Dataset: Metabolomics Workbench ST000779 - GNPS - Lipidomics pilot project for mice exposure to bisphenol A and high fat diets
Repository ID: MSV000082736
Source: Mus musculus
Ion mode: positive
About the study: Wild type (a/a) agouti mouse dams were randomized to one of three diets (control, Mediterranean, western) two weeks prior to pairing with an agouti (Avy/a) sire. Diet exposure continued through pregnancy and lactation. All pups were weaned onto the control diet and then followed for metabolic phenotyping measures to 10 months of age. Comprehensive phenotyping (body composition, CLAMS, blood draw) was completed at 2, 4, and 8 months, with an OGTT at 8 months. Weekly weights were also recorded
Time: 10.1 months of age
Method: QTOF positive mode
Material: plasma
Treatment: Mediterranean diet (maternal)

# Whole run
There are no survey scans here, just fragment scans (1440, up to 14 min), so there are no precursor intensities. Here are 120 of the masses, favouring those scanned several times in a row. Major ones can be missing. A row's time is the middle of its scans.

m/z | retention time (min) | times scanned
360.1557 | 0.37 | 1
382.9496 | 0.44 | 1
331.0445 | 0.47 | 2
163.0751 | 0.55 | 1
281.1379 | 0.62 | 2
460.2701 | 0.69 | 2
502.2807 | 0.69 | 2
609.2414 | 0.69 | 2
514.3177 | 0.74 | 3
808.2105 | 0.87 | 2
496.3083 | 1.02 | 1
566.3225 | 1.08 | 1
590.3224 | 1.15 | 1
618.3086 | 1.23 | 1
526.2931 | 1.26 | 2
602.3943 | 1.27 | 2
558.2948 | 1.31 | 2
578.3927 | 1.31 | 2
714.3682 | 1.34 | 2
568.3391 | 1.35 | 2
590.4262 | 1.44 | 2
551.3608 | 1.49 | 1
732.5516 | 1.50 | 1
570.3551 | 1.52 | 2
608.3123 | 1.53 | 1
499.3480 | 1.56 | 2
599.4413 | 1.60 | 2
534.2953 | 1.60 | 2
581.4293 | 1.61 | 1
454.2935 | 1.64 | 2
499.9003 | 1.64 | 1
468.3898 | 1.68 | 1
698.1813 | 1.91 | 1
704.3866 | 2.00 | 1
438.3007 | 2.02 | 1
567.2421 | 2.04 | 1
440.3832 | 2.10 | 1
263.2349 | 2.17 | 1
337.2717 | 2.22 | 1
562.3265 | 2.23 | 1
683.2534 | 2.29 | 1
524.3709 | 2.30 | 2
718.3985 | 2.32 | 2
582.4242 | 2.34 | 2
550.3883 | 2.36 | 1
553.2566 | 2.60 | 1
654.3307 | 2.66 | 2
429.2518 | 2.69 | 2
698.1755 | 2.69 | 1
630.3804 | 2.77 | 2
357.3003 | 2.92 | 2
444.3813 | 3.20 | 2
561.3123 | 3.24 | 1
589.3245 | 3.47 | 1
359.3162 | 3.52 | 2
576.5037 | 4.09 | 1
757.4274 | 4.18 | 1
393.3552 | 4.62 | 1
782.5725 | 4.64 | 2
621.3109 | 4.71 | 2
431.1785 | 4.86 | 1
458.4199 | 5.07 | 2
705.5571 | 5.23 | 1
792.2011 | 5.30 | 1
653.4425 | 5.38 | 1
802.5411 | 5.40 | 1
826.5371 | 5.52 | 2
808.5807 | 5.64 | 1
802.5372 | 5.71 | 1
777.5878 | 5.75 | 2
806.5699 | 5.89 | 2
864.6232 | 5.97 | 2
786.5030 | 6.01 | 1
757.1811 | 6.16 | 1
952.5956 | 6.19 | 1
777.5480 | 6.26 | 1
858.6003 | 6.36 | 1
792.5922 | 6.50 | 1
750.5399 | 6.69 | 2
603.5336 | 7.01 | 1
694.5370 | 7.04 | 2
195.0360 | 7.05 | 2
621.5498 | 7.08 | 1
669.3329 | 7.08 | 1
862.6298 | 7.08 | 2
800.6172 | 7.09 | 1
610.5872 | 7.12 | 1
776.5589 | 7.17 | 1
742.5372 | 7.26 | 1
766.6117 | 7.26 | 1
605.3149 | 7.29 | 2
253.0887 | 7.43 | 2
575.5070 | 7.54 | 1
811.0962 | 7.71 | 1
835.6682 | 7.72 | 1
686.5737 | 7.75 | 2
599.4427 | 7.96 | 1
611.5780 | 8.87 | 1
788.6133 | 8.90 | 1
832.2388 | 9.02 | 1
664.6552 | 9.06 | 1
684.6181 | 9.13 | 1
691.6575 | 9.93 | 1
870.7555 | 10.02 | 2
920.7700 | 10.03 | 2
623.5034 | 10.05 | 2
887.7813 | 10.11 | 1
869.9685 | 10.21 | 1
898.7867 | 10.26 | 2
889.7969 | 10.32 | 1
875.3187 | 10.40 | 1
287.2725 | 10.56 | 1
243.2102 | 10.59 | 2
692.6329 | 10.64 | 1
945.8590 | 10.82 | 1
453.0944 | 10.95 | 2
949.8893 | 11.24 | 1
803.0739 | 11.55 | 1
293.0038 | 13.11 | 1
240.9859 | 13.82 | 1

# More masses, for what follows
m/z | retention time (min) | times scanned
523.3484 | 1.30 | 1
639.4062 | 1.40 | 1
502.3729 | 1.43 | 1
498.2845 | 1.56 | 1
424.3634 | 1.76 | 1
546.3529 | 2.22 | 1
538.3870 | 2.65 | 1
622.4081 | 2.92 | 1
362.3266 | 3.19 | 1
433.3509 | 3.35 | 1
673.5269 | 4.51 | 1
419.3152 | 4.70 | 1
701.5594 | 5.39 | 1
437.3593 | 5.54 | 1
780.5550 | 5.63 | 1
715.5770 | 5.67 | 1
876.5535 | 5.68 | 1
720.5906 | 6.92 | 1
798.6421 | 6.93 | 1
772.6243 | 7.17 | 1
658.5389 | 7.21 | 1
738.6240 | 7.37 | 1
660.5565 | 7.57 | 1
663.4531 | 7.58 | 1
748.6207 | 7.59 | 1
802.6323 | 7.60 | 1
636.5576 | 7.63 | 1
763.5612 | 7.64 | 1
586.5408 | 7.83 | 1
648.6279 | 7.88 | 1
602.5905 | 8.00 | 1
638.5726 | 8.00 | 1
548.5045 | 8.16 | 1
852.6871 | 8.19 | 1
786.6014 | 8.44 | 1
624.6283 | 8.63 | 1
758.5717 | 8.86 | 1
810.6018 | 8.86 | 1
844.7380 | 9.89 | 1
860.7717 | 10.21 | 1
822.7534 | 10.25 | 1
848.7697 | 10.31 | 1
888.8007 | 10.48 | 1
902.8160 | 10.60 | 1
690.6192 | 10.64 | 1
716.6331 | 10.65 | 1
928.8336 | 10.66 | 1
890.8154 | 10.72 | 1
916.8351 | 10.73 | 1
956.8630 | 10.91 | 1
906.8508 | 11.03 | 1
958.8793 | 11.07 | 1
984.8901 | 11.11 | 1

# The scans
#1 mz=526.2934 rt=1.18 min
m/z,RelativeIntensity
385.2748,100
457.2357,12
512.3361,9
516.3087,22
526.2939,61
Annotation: LPE 22:6, C27H44NO7P, [M+H]+; lysophosphatidylethanolamine by its class-specific fragments.
Peak assignments:
- 385.2748 C25H37O3+ (C2H8NO4P lost)
- 457.2357 C23H38O7P+ (C4H7N lost)
- 526.2939 C27H45NO7P+ (precursor)

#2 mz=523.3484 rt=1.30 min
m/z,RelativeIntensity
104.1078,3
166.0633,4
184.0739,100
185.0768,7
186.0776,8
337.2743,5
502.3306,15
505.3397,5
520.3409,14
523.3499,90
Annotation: Tentatively the lipid LPC 17:2 (C25H48NO7P, [M+NH4]+). Estimated probability 0.65.
Peak assignments:
- 166.0633 C5H13NO3P+
- 184.0739 C5H15NO4P+
- 337.2743 C21H37O3+
- 505.3397 C25H50N2O6P+ (H2O lost)
- 523.3499 C25H52N2O7P+ (precursor)

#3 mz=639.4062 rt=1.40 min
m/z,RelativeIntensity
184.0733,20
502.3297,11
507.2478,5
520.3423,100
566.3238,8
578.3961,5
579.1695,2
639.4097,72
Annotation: Tentatively Nonoxynol-9, CCCCCCCCCc1ccc(OCCOCCOCCOCCOCCOCCOCCOCCOCCO)cc1 or a related isomer (C33H60O10, [M+Na]+). Another ion of the same compound would help confirm this. Estimated probability 0.60.
Peak assignments:
- 520.3423 C30H48O7+•
- 639.4097 C33H60NaO10+ (precursor)

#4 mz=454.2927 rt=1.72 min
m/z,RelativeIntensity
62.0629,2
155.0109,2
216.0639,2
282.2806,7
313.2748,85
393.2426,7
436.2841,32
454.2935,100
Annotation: LPE 16:0, C21H44NO7P, [M+H]+; lysophosphatidylethanolamine by its class-specific fragments. The spectrum gives chain length, not branching or attachment site.
Peak assignments:
- 282.2806 C18H36NO+ (C3H9O6P lost)
- 313.2748 C19H37O3+ (C2H8NO4P lost)
- 393.2426 C19H38O6P+ (C2H7NO lost)
- 436.2841 C21H43NO6P+ (H2O lost)
- 454.2935 C21H45NO7P+ (precursor)

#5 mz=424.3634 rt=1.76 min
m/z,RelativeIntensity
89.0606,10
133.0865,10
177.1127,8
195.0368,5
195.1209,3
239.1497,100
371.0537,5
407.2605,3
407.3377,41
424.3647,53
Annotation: Likely Laureth-5, CCCCCCCCCCCCOCCOCCOCCOCCOCCO or a close isomer (C22H46O6, [M+NH4]+). Estimated probability 0.78. Likely class: Organooxygen compounds.
Peak assignments:
- 239.1497 C10H23O6+ (C12H27N lost)
- 407.3377 C22H47O6+ (NH3 lost)
- 424.3647 C22H50NO6+ (precursor)

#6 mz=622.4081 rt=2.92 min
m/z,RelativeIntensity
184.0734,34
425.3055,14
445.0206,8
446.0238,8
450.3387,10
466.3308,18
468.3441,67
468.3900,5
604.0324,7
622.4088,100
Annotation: Tentatively the lipid PC 23:1;O (C31H60NO9P, [M+H]+). Estimated probability 0.56.
Peak assignments:
- 184.0734 C5H15NO4P+
- 466.3308 C23H49NO6P+ (C8H12O3 lost)
- 468.3441 C23H51NO6P+ (C8H10O3 lost)
- 622.4088 C31H61NO9P+ (precursor)

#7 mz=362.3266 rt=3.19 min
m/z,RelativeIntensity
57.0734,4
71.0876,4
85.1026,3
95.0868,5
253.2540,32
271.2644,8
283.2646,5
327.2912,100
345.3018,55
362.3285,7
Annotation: Likely the lipid MG 17:0 (C20H40O4, [M+NH4]+). Estimated probability 0.83.
Peak assignments:
- 95.0868 C7H11+
- 253.2540 C17H33O+
- 271.2644 C17H35O2+ (C3H9NO2 lost)
- 283.2646 C18H35O2+
- 327.2912 C20H39O3+ (H2O + NH3 lost)
- 345.3018 C20H41O4+ (NH3 lost)
- 362.3285 C20H44NO4+ (precursor)

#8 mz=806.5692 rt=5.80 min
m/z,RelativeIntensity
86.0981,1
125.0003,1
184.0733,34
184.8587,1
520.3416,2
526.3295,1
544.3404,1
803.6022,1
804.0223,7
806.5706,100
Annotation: PC 38:6, C46H80NO8P, [M+H]+; phosphatidylcholine by its class-specific fragments. Sum composition; the individual chains are not resolved.
Peak assignments:
- 184.0733 C5H15NO4P+
- 520.3416 C26H51NO7P+
- 806.5706 C46H81NO8P+ (precursor)

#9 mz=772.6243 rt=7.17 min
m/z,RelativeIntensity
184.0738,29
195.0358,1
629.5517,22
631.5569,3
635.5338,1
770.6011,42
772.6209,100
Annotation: [M+H]+ of PC O-36:2, C44H86NO7P (rule-based lipid annotation). Only the total of carbons and double bonds is known.
Peak assignments:
- 184.0738 C5H15NO4P+
- 629.5517 C41H73O4+
- 772.6209 C44H87NO7P+ (precursor)

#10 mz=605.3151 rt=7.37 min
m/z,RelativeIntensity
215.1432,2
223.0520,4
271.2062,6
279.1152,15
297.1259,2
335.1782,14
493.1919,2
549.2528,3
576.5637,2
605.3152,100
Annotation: Tentative: Bis (2,4-di-tert-butylphenyl) pentaerythritol diphosphite (C33H50O6P2, [M+H]+), CC(C)(C)c1ccc(OP2OCC3(CO2)COP(Oc2ccc(C(C)(C)C)cc2C(C)(C)C)OC3)c(C(C)(C)C)c1, or a close isomer.
Peak assignments:
- 215.1432 C15H19O+
- 223.0520 C11H12O3P+
- 271.2062 C19H27O+
- 279.1152 C15H20O3P+
- 335.1782 C19H28O3P+
- 605.3152 C33H51O6P2+ (precursor)

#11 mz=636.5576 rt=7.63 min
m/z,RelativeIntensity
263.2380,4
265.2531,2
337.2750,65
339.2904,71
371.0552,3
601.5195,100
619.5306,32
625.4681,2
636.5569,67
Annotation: Lipid: DG 18:1_18:2 (C39H70O5, [M+NH4]+). Chain lengths come from the fragments; sn-positions and double-bond positions are open.
Peak assignments:
- 263.2380 C18H31O+
- 337.2750 C21H37O3+
- 339.2904 C21H39O3+
- 601.5195 C39H69O4+ (H2O + NH3 lost)
- 619.5306 C39H71O5+ (NH3 lost)
- 636.5569 C39H74NO5+ (precursor)

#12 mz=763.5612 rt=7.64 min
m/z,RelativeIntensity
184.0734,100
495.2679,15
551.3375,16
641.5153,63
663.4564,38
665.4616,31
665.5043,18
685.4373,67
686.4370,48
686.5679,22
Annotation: Tentatively the lipid PC 32:2;O (C40H76NO9P, [M+NH4]+). Estimated probability 0.58.
Peak assignments:
- 184.0734 C5H15NO4P+
- 551.3375 C27H52O9P+

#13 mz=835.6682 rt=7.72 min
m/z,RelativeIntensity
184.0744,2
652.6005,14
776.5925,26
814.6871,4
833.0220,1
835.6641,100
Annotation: Lipid SM 42:2;O2 (C47H93N2O6P, [M+Na]+); chains and positions are not fixed. Estimated probability 0.95.
Peak assignments:
- 776.5925 C44H84NNaO6P+ (C3H9N lost)
- 835.6641 C47H93N2NaO6P+ (precursor)

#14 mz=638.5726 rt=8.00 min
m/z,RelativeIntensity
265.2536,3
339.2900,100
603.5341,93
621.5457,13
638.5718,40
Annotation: Level 3: DG 18:1_18:1 | C39H72O5 | [M+NH4]+. Chain lengths come from the fragments; sn-positions and double-bond positions are open.
Peak assignments:
- 339.2900 C21H39O3+
- 603.5341 C39H71O4+ (H2O + NH3 lost)
- 621.5457 C39H73O5+ (NH3 lost)
- 638.5718 C39H76NO5+ (precursor)

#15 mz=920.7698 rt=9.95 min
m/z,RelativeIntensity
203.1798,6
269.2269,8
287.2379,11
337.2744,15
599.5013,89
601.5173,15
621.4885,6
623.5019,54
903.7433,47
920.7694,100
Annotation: Level 3: TG 56:8 | C59H98O6 | [M+NH4]+. Only the total of carbons and double bonds is known.
Peak assignments:
- 203.1798 C15H23+
- 269.2269 C20H29+
- 287.2379 C20H31O+
- 337.2744 C21H37O3+
- 599.5013 C39H67O4+
- 601.5173 C39H69O4+
- 621.4885 C41H65O4+
- 623.5019 C41H67O4+
- 903.7433 C59H99O6+ (NH3 lost)
- 920.7694 C59H102NO6+ (precursor)

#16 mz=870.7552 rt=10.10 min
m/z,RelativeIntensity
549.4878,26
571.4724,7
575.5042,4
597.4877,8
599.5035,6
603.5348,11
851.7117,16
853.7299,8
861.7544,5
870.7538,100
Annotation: Lipid: TG 52:5 (C55H96O6, [M+NH4]+).
Peak assignments:
- 549.4878 C35H65O4+
- 571.4724 C37H63O4+
- 575.5042 C37H67O4+
- 597.4877 C39H65O4+
- 599.5035 C39H67O4+
- 603.5348 C39H71O4+
- 853.7299 C55H97O6+ (NH3 lost)
- 870.7538 C55H100NO6+ (precursor)

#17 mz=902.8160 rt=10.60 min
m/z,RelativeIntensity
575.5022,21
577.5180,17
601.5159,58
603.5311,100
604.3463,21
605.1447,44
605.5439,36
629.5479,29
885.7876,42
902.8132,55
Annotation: Level 3: TG 54:3 | C57H104O6 | [M+NH4]+.
Peak assignments:
- 575.5022 C37H67O4+
- 577.5180 C37H69O4+
- 629.5479 C41H73O4+
- 885.7876 C57H105O6+ (NH3 lost)
- 902.8132 C57H108NO6+ (precursor)

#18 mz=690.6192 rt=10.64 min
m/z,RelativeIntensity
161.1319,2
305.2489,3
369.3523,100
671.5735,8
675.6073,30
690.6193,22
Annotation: [M+NH4]+ of CE 20:4, C47H76O2 (rule-based lipid annotation).
Peak assignments:
- 369.3523 C27H45+
- 690.6193 C47H80NO2+ (precursor)

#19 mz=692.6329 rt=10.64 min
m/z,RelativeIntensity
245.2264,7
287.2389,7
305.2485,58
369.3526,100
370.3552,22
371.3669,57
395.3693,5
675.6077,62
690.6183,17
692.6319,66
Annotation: Lipid: CE 20:3 (C47H78O2, [M+NH4]+). The chain is known only by its carbons and double bonds.
Peak assignments:
- 245.2264 C18H29+
- 287.2389 C20H31O+
- 305.2485 C20H33O2+
- 369.3526 C27H45+
- 371.3669 C27H47+
- 395.3693 C29H47+
- 675.6077 C47H79O2+ (NH3 lost)
- 692.6319 C47H82NO2+ (precursor)

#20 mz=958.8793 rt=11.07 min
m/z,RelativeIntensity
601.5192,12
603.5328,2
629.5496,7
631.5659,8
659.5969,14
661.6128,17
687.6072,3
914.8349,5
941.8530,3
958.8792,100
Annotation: [M+NH4]+ of TG 58:3, C61H112O6 (rule-based lipid annotation). Only the total of carbons and double bonds is known.
Peak assignments:
- 601.5192 C39H69O4+
- 603.5328 C39H71O4+
- 629.5496 C41H73O4+
- 631.5659 C41H75O4+
- 659.5969 C43H79O4+
- 661.6128 C43H81O4+
- 914.8349 C59H110O6+•
- 941.8530 C61H113O6+ (NH3 lost)
- 958.8792 C61H116NO6+ (precursor)

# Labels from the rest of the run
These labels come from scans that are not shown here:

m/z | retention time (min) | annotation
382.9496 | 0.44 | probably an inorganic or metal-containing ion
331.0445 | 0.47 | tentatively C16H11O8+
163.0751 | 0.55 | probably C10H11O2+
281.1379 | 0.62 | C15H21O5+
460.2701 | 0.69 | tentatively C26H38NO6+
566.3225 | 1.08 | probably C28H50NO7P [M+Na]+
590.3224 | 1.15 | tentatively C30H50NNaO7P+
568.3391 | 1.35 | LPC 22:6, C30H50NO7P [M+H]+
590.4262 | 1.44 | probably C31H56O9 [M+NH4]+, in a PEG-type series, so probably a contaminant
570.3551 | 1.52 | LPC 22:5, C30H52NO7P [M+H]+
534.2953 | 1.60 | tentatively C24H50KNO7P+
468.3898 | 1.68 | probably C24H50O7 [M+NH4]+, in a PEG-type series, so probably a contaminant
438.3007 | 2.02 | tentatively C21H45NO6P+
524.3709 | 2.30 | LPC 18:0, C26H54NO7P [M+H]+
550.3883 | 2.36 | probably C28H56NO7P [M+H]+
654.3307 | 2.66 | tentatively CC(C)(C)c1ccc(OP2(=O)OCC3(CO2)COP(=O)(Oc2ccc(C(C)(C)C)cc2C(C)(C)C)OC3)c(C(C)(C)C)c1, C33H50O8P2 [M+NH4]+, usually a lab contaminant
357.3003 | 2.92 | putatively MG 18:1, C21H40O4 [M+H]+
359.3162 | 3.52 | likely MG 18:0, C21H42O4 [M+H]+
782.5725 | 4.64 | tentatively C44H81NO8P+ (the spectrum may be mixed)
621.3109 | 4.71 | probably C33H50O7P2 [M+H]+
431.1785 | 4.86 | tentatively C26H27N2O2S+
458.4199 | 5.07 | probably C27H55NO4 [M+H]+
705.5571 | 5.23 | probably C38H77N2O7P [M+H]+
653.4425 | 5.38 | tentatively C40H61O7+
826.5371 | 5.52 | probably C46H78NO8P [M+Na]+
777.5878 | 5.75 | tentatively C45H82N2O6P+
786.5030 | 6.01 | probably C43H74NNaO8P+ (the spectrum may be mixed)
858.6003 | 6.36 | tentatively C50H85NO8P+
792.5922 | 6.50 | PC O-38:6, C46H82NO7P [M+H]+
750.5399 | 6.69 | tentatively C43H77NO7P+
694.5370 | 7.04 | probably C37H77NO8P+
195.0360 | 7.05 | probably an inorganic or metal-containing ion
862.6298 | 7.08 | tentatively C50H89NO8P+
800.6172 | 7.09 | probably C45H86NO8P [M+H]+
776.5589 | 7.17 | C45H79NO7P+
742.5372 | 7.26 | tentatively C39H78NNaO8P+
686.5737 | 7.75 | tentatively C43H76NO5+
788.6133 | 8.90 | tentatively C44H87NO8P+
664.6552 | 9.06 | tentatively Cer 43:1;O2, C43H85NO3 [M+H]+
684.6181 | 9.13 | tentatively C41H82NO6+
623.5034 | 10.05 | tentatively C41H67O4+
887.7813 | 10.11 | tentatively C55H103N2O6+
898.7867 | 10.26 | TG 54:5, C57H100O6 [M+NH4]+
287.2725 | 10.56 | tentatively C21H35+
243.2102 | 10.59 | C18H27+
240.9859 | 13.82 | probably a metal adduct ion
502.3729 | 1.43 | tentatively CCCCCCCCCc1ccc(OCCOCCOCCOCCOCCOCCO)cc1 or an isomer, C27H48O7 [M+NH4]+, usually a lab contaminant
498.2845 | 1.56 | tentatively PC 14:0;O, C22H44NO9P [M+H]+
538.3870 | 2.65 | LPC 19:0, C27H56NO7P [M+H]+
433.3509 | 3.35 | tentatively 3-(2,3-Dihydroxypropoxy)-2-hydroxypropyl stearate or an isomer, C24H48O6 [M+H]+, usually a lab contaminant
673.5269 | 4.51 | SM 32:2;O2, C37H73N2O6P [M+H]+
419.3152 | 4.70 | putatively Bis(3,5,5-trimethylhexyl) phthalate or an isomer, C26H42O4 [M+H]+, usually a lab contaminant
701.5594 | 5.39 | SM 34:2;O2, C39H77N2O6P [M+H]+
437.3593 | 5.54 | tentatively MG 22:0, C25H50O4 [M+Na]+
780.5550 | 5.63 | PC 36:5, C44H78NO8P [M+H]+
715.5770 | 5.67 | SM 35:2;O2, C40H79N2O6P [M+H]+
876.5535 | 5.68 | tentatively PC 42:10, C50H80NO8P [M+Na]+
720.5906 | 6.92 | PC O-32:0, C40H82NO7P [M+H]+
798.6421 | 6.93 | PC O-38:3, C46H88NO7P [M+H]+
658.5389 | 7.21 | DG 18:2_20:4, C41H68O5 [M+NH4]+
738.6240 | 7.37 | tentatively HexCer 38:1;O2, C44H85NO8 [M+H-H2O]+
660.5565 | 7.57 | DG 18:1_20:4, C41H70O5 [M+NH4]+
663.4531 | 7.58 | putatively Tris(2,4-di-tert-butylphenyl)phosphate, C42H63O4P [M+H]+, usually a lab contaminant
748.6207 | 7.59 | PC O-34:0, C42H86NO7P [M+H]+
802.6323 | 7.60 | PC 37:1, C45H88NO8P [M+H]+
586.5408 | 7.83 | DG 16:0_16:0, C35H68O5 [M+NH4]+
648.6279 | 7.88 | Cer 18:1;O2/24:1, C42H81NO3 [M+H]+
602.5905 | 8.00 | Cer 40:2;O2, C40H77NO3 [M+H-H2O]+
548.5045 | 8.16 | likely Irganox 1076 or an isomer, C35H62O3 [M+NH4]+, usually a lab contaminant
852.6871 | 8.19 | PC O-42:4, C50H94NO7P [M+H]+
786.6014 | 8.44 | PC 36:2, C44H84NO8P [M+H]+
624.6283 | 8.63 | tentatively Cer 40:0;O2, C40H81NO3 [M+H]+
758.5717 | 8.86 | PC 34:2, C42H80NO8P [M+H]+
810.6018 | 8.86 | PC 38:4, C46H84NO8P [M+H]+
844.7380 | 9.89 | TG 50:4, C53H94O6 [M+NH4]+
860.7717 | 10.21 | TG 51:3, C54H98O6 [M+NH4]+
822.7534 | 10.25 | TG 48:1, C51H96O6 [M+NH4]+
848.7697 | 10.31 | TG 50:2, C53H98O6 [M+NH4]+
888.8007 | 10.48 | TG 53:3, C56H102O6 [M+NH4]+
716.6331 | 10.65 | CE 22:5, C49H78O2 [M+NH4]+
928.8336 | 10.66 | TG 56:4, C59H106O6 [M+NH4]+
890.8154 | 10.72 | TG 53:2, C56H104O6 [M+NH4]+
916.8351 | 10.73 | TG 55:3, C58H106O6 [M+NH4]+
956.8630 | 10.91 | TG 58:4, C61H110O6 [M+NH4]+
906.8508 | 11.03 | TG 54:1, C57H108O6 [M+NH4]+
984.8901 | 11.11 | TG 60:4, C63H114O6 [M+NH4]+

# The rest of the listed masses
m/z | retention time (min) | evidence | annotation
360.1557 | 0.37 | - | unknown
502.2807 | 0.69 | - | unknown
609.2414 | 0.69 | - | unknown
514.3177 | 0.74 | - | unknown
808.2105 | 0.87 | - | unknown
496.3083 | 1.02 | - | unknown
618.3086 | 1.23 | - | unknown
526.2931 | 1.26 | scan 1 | LPE 22:6, C27H44NO7P [M+H]+
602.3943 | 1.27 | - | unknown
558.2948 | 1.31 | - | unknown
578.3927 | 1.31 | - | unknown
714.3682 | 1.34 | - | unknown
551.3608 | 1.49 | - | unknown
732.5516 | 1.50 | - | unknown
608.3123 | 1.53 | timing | probably [M+K]+ of the molecule that gives 570.3551 (LPC 22:5)
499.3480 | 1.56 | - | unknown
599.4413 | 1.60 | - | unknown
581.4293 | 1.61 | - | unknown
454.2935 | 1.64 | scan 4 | LPE 16:0, C21H44NO7P [M+H]+
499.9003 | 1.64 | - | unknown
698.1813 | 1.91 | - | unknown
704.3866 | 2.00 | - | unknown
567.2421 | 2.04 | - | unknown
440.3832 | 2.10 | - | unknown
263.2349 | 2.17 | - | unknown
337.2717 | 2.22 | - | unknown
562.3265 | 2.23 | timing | probably [M+K]+ of the molecule that gives 524.3709 (LPC 18:0)
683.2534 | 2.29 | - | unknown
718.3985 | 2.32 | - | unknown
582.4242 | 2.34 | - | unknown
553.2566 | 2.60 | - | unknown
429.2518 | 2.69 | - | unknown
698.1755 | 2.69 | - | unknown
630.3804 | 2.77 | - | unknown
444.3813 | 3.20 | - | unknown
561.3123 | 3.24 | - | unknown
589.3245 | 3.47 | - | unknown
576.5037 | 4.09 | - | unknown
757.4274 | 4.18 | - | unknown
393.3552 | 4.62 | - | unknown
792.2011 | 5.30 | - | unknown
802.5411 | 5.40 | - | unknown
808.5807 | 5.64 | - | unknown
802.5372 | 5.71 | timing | probably [M+Na]+ of the molecule that gives 780.5550 (PC 36:5)
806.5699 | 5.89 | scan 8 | PC 38:6, C46H80NO8P [M+H]+
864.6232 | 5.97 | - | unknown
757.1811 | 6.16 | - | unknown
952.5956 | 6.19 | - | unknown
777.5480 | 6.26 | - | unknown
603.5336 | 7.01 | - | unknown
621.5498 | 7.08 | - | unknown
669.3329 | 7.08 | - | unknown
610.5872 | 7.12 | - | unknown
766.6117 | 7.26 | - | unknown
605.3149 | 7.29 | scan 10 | tentatively Bis (2,4-di-tert-butylphenyl) pentaerythritol diphosphite or an isomer, C33H50O6P2 [M+H]+, usually a lab contaminant
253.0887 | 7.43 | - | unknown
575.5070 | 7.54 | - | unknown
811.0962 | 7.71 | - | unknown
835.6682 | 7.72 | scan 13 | SM 42:2;O2, C47H93N2O6P [M+Na]+
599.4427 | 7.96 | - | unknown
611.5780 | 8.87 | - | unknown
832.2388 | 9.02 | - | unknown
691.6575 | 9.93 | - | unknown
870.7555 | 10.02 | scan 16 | TG 52:5, C55H96O6 [M+NH4]+
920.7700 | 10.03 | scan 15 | TG 56:8, C59H98O6 [M+NH4]+
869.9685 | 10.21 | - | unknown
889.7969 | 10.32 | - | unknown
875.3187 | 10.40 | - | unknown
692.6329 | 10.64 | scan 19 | CE 20:3, C47H78O2 [M+NH4]+
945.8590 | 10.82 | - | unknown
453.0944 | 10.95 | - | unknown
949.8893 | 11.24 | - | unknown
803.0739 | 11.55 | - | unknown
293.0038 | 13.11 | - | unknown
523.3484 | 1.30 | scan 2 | tentatively LPC 17:2, C25H48NO7P [M+NH4]+
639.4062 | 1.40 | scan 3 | tentatively Nonoxynol-9 or an isomer, C33H60O10 [M+Na]+, usually a lab contaminant
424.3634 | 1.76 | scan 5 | likely Laureth-5 or an isomer, C22H46O6 [M+NH4]+, usually a lab contaminant
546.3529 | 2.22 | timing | probably [M+Na]+ of the molecule that gives 524.3709 (LPC 18:0)
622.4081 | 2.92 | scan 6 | tentatively PC 23:1;O, C31H60NO9P [M+H]+
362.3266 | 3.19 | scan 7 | likely MG 17:0, C20H40O4 [M+NH4]+
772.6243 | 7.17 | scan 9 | PC O-36:2, C44H86NO7P [M+H]+
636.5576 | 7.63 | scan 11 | DG 18:1_18:2, C39H70O5 [M+NH4]+
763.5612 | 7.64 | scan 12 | tentatively PC 32:2;O, C40H76NO9P [M+NH4]+
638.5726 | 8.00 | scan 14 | DG 18:1_18:1, C39H72O5 [M+NH4]+
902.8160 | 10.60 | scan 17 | TG 54:3, C57H104O6 [M+NH4]+
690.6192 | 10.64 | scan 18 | CE 20:4, C47H76O2 [M+NH4]+
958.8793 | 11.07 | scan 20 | TG 58:3, C61H112O6 [M+NH4]+

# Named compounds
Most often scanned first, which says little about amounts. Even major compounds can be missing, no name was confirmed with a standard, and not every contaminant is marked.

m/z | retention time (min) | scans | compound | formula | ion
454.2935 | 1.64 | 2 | LPE 16:0 | C21H44NO7P | [M+H]+
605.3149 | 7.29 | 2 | tentatively Bis (2,4-di-tert-butylphenyl) pentaerythritol diphosphite or an isomer, usually a lab contaminant | C33H50O6P2 | [M+H]+
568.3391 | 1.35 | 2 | LPC 22:6 | C30H50NO7P | [M+H]+
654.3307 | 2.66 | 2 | tentatively CC(C)(C)c1ccc(OP2(=O)OCC3(CO2)COP(=O)(Oc2ccc(C(C)(C)C)cc2C(C)(C)C)OC3)c(C(C)(C)C)c1, usually a lab contaminant | C33H50O8P2 | [M+NH4]+
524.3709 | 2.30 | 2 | LPC 18:0 | C26H54NO7P | [M+H]+
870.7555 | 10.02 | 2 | TG 52:5 | C55H96O6 | [M+NH4]+
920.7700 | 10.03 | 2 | TG 56:8 | C59H98O6 | [M+NH4]+
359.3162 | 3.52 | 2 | likely MG 18:0 | C21H42O4 | [M+H]+
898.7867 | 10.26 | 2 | TG 54:5 | C57H100O6 | [M+NH4]+
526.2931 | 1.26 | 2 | LPE 22:6 | C27H44NO7P | [M+H]+
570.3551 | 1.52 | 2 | LPC 22:5 | C30H52NO7P | [M+H]+
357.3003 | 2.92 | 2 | putatively MG 18:1 | C21H40O4 | [M+H]+
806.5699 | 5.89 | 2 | PC 38:6 | C46H80NO8P | [M+H]+
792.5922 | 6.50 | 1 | PC O-38:6 | C46H82NO7P | [M+H]+
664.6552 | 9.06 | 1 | tentatively Cer 43:1;O2 | C43H85NO3 | [M+H]+
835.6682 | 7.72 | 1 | SM 42:2;O2 | C47H93N2O6P | [M+Na]+
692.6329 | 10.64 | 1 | CE 20:3 | C47H78O2 | [M+NH4]+
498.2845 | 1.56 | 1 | tentatively PC 14:0;O | C22H44NO9P | [M+H]+
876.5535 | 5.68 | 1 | tentatively PC 42:10 | C50H80NO8P | [M+Na]+
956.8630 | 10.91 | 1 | TG 58:4 | C61H110O6 | [M+NH4]+
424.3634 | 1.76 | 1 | likely Laureth-5 or an isomer, usually a lab contaminant | C22H46O6 | [M+NH4]+
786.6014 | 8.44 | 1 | PC 36:2 | C44H84NO8P | [M+H]+
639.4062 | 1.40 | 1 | tentatively Nonoxynol-9 or an isomer, usually a lab contaminant | C33H60O10 | [M+Na]+
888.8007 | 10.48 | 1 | TG 53:3 | C56H102O6 | [M+NH4]+
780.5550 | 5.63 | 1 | PC 36:5 | C44H78NO8P | [M+H]+
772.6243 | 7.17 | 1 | PC O-36:2 | C44H86NO7P | [M+H]+
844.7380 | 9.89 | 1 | TG 50:4 | C53H94O6 | [M+NH4]+
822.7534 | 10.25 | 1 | TG 48:1 | C51H96O6 | [M+NH4]+
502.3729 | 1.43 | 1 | tentatively CCCCCCCCCc1ccc(OCCOCCOCCOCCOCCOCCO)cc1 or an isomer, usually a lab contaminant | C27H48O7 | [M+NH4]+
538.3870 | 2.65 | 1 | LPC 19:0 | C27H56NO7P | [M+H]+
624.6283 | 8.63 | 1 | tentatively Cer 40:0;O2 | C40H81NO3 | [M+H]+
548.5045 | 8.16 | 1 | likely Irganox 1076 or an isomer, usually a lab contaminant | C35H62O3 | [M+NH4]+
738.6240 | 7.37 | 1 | tentatively HexCer 38:1;O2 | C44H85NO8 | [M+H-H2O]+
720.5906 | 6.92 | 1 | PC O-32:0 | C40H82NO7P | [M+H]+
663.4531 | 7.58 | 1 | putatively Tris(2,4-di-tert-butylphenyl)phosphate, usually a lab contaminant | C42H63O4P | [M+H]+
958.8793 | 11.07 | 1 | TG 58:3 | C61H112O6 | [M+NH4]+
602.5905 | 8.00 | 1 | Cer 40:2;O2 | C40H77NO3 | [M+H-H2O]+
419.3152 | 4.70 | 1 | putatively Bis(3,5,5-trimethylhexyl) phthalate or an isomer, usually a lab contaminant | C26H42O4 | [M+H]+
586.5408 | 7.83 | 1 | DG 16:0_16:0 | C35H68O5 | [M+NH4]+
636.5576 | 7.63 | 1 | DG 18:1_18:2 | C39H70O5 | [M+NH4]+
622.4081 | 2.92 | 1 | tentatively PC 23:1;O | C31H60NO9P | [M+H]+
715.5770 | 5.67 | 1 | SM 35:2;O2 | C40H79N2O6P | [M+H]+
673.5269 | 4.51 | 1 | SM 32:2;O2 | C37H73N2O6P | [M+H]+
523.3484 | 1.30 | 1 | tentatively LPC 17:2 | C25H48NO7P | [M+NH4]+
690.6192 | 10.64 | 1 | CE 20:4 | C47H76O2 | [M+NH4]+
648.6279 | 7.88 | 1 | Cer 18:1;O2/24:1 | C42H81NO3 | [M+H]+
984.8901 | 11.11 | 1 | TG 60:4 | C63H114O6 | [M+NH4]+
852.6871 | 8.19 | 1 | PC O-42:4 | C50H94NO7P | [M+H]+
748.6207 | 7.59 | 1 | PC O-34:0 | C42H86NO7P | [M+H]+
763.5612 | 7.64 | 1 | tentatively PC 32:2;O | C40H76NO9P | [M+NH4]+
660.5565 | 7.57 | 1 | DG 18:1_20:4 | C41H70O5 | [M+NH4]+
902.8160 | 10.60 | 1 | TG 54:3 | C57H104O6 | [M+NH4]+
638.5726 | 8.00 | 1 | DG 18:1_18:1 | C39H72O5 | [M+NH4]+
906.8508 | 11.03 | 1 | TG 54:1 | C57H108O6 | [M+NH4]+
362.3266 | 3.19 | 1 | likely MG 17:0 | C20H40O4 | [M+NH4]+
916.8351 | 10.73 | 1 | TG 55:3 | C58H106O6 | [M+NH4]+
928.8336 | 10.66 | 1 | TG 56:4 | C59H106O6 | [M+NH4]+
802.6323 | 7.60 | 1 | PC 37:1 | C45H88NO8P | [M+H]+
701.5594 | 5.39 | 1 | SM 34:2;O2 | C39H77N2O6P | [M+H]+
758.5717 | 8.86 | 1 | PC 34:2 | C42H80NO8P | [M+H]+
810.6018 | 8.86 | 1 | PC 38:4 | C46H84NO8P | [M+H]+
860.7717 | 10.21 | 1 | TG 51:3 | C54H98O6 | [M+NH4]+
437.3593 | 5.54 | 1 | tentatively MG 22:0 | C25H50O4 | [M+Na]+
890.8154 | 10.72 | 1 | TG 53:2 | C56H104O6 | [M+NH4]+
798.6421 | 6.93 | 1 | PC O-38:3 | C46H88NO7P | [M+H]+
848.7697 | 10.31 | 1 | TG 50:2 | C53H98O6 | [M+NH4]+
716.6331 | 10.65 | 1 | CE 22:5 | C49H78O2 | [M+NH4]+
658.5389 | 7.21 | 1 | DG 18:2_20:4 | C41H68O5 | [M+NH4]+
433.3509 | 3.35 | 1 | tentatively 3-(2,3-Dihydroxypropoxy)-2-hydroxypropyl stearate or an isomer, usually a lab contaminant | C24H48O6 | [M+H]+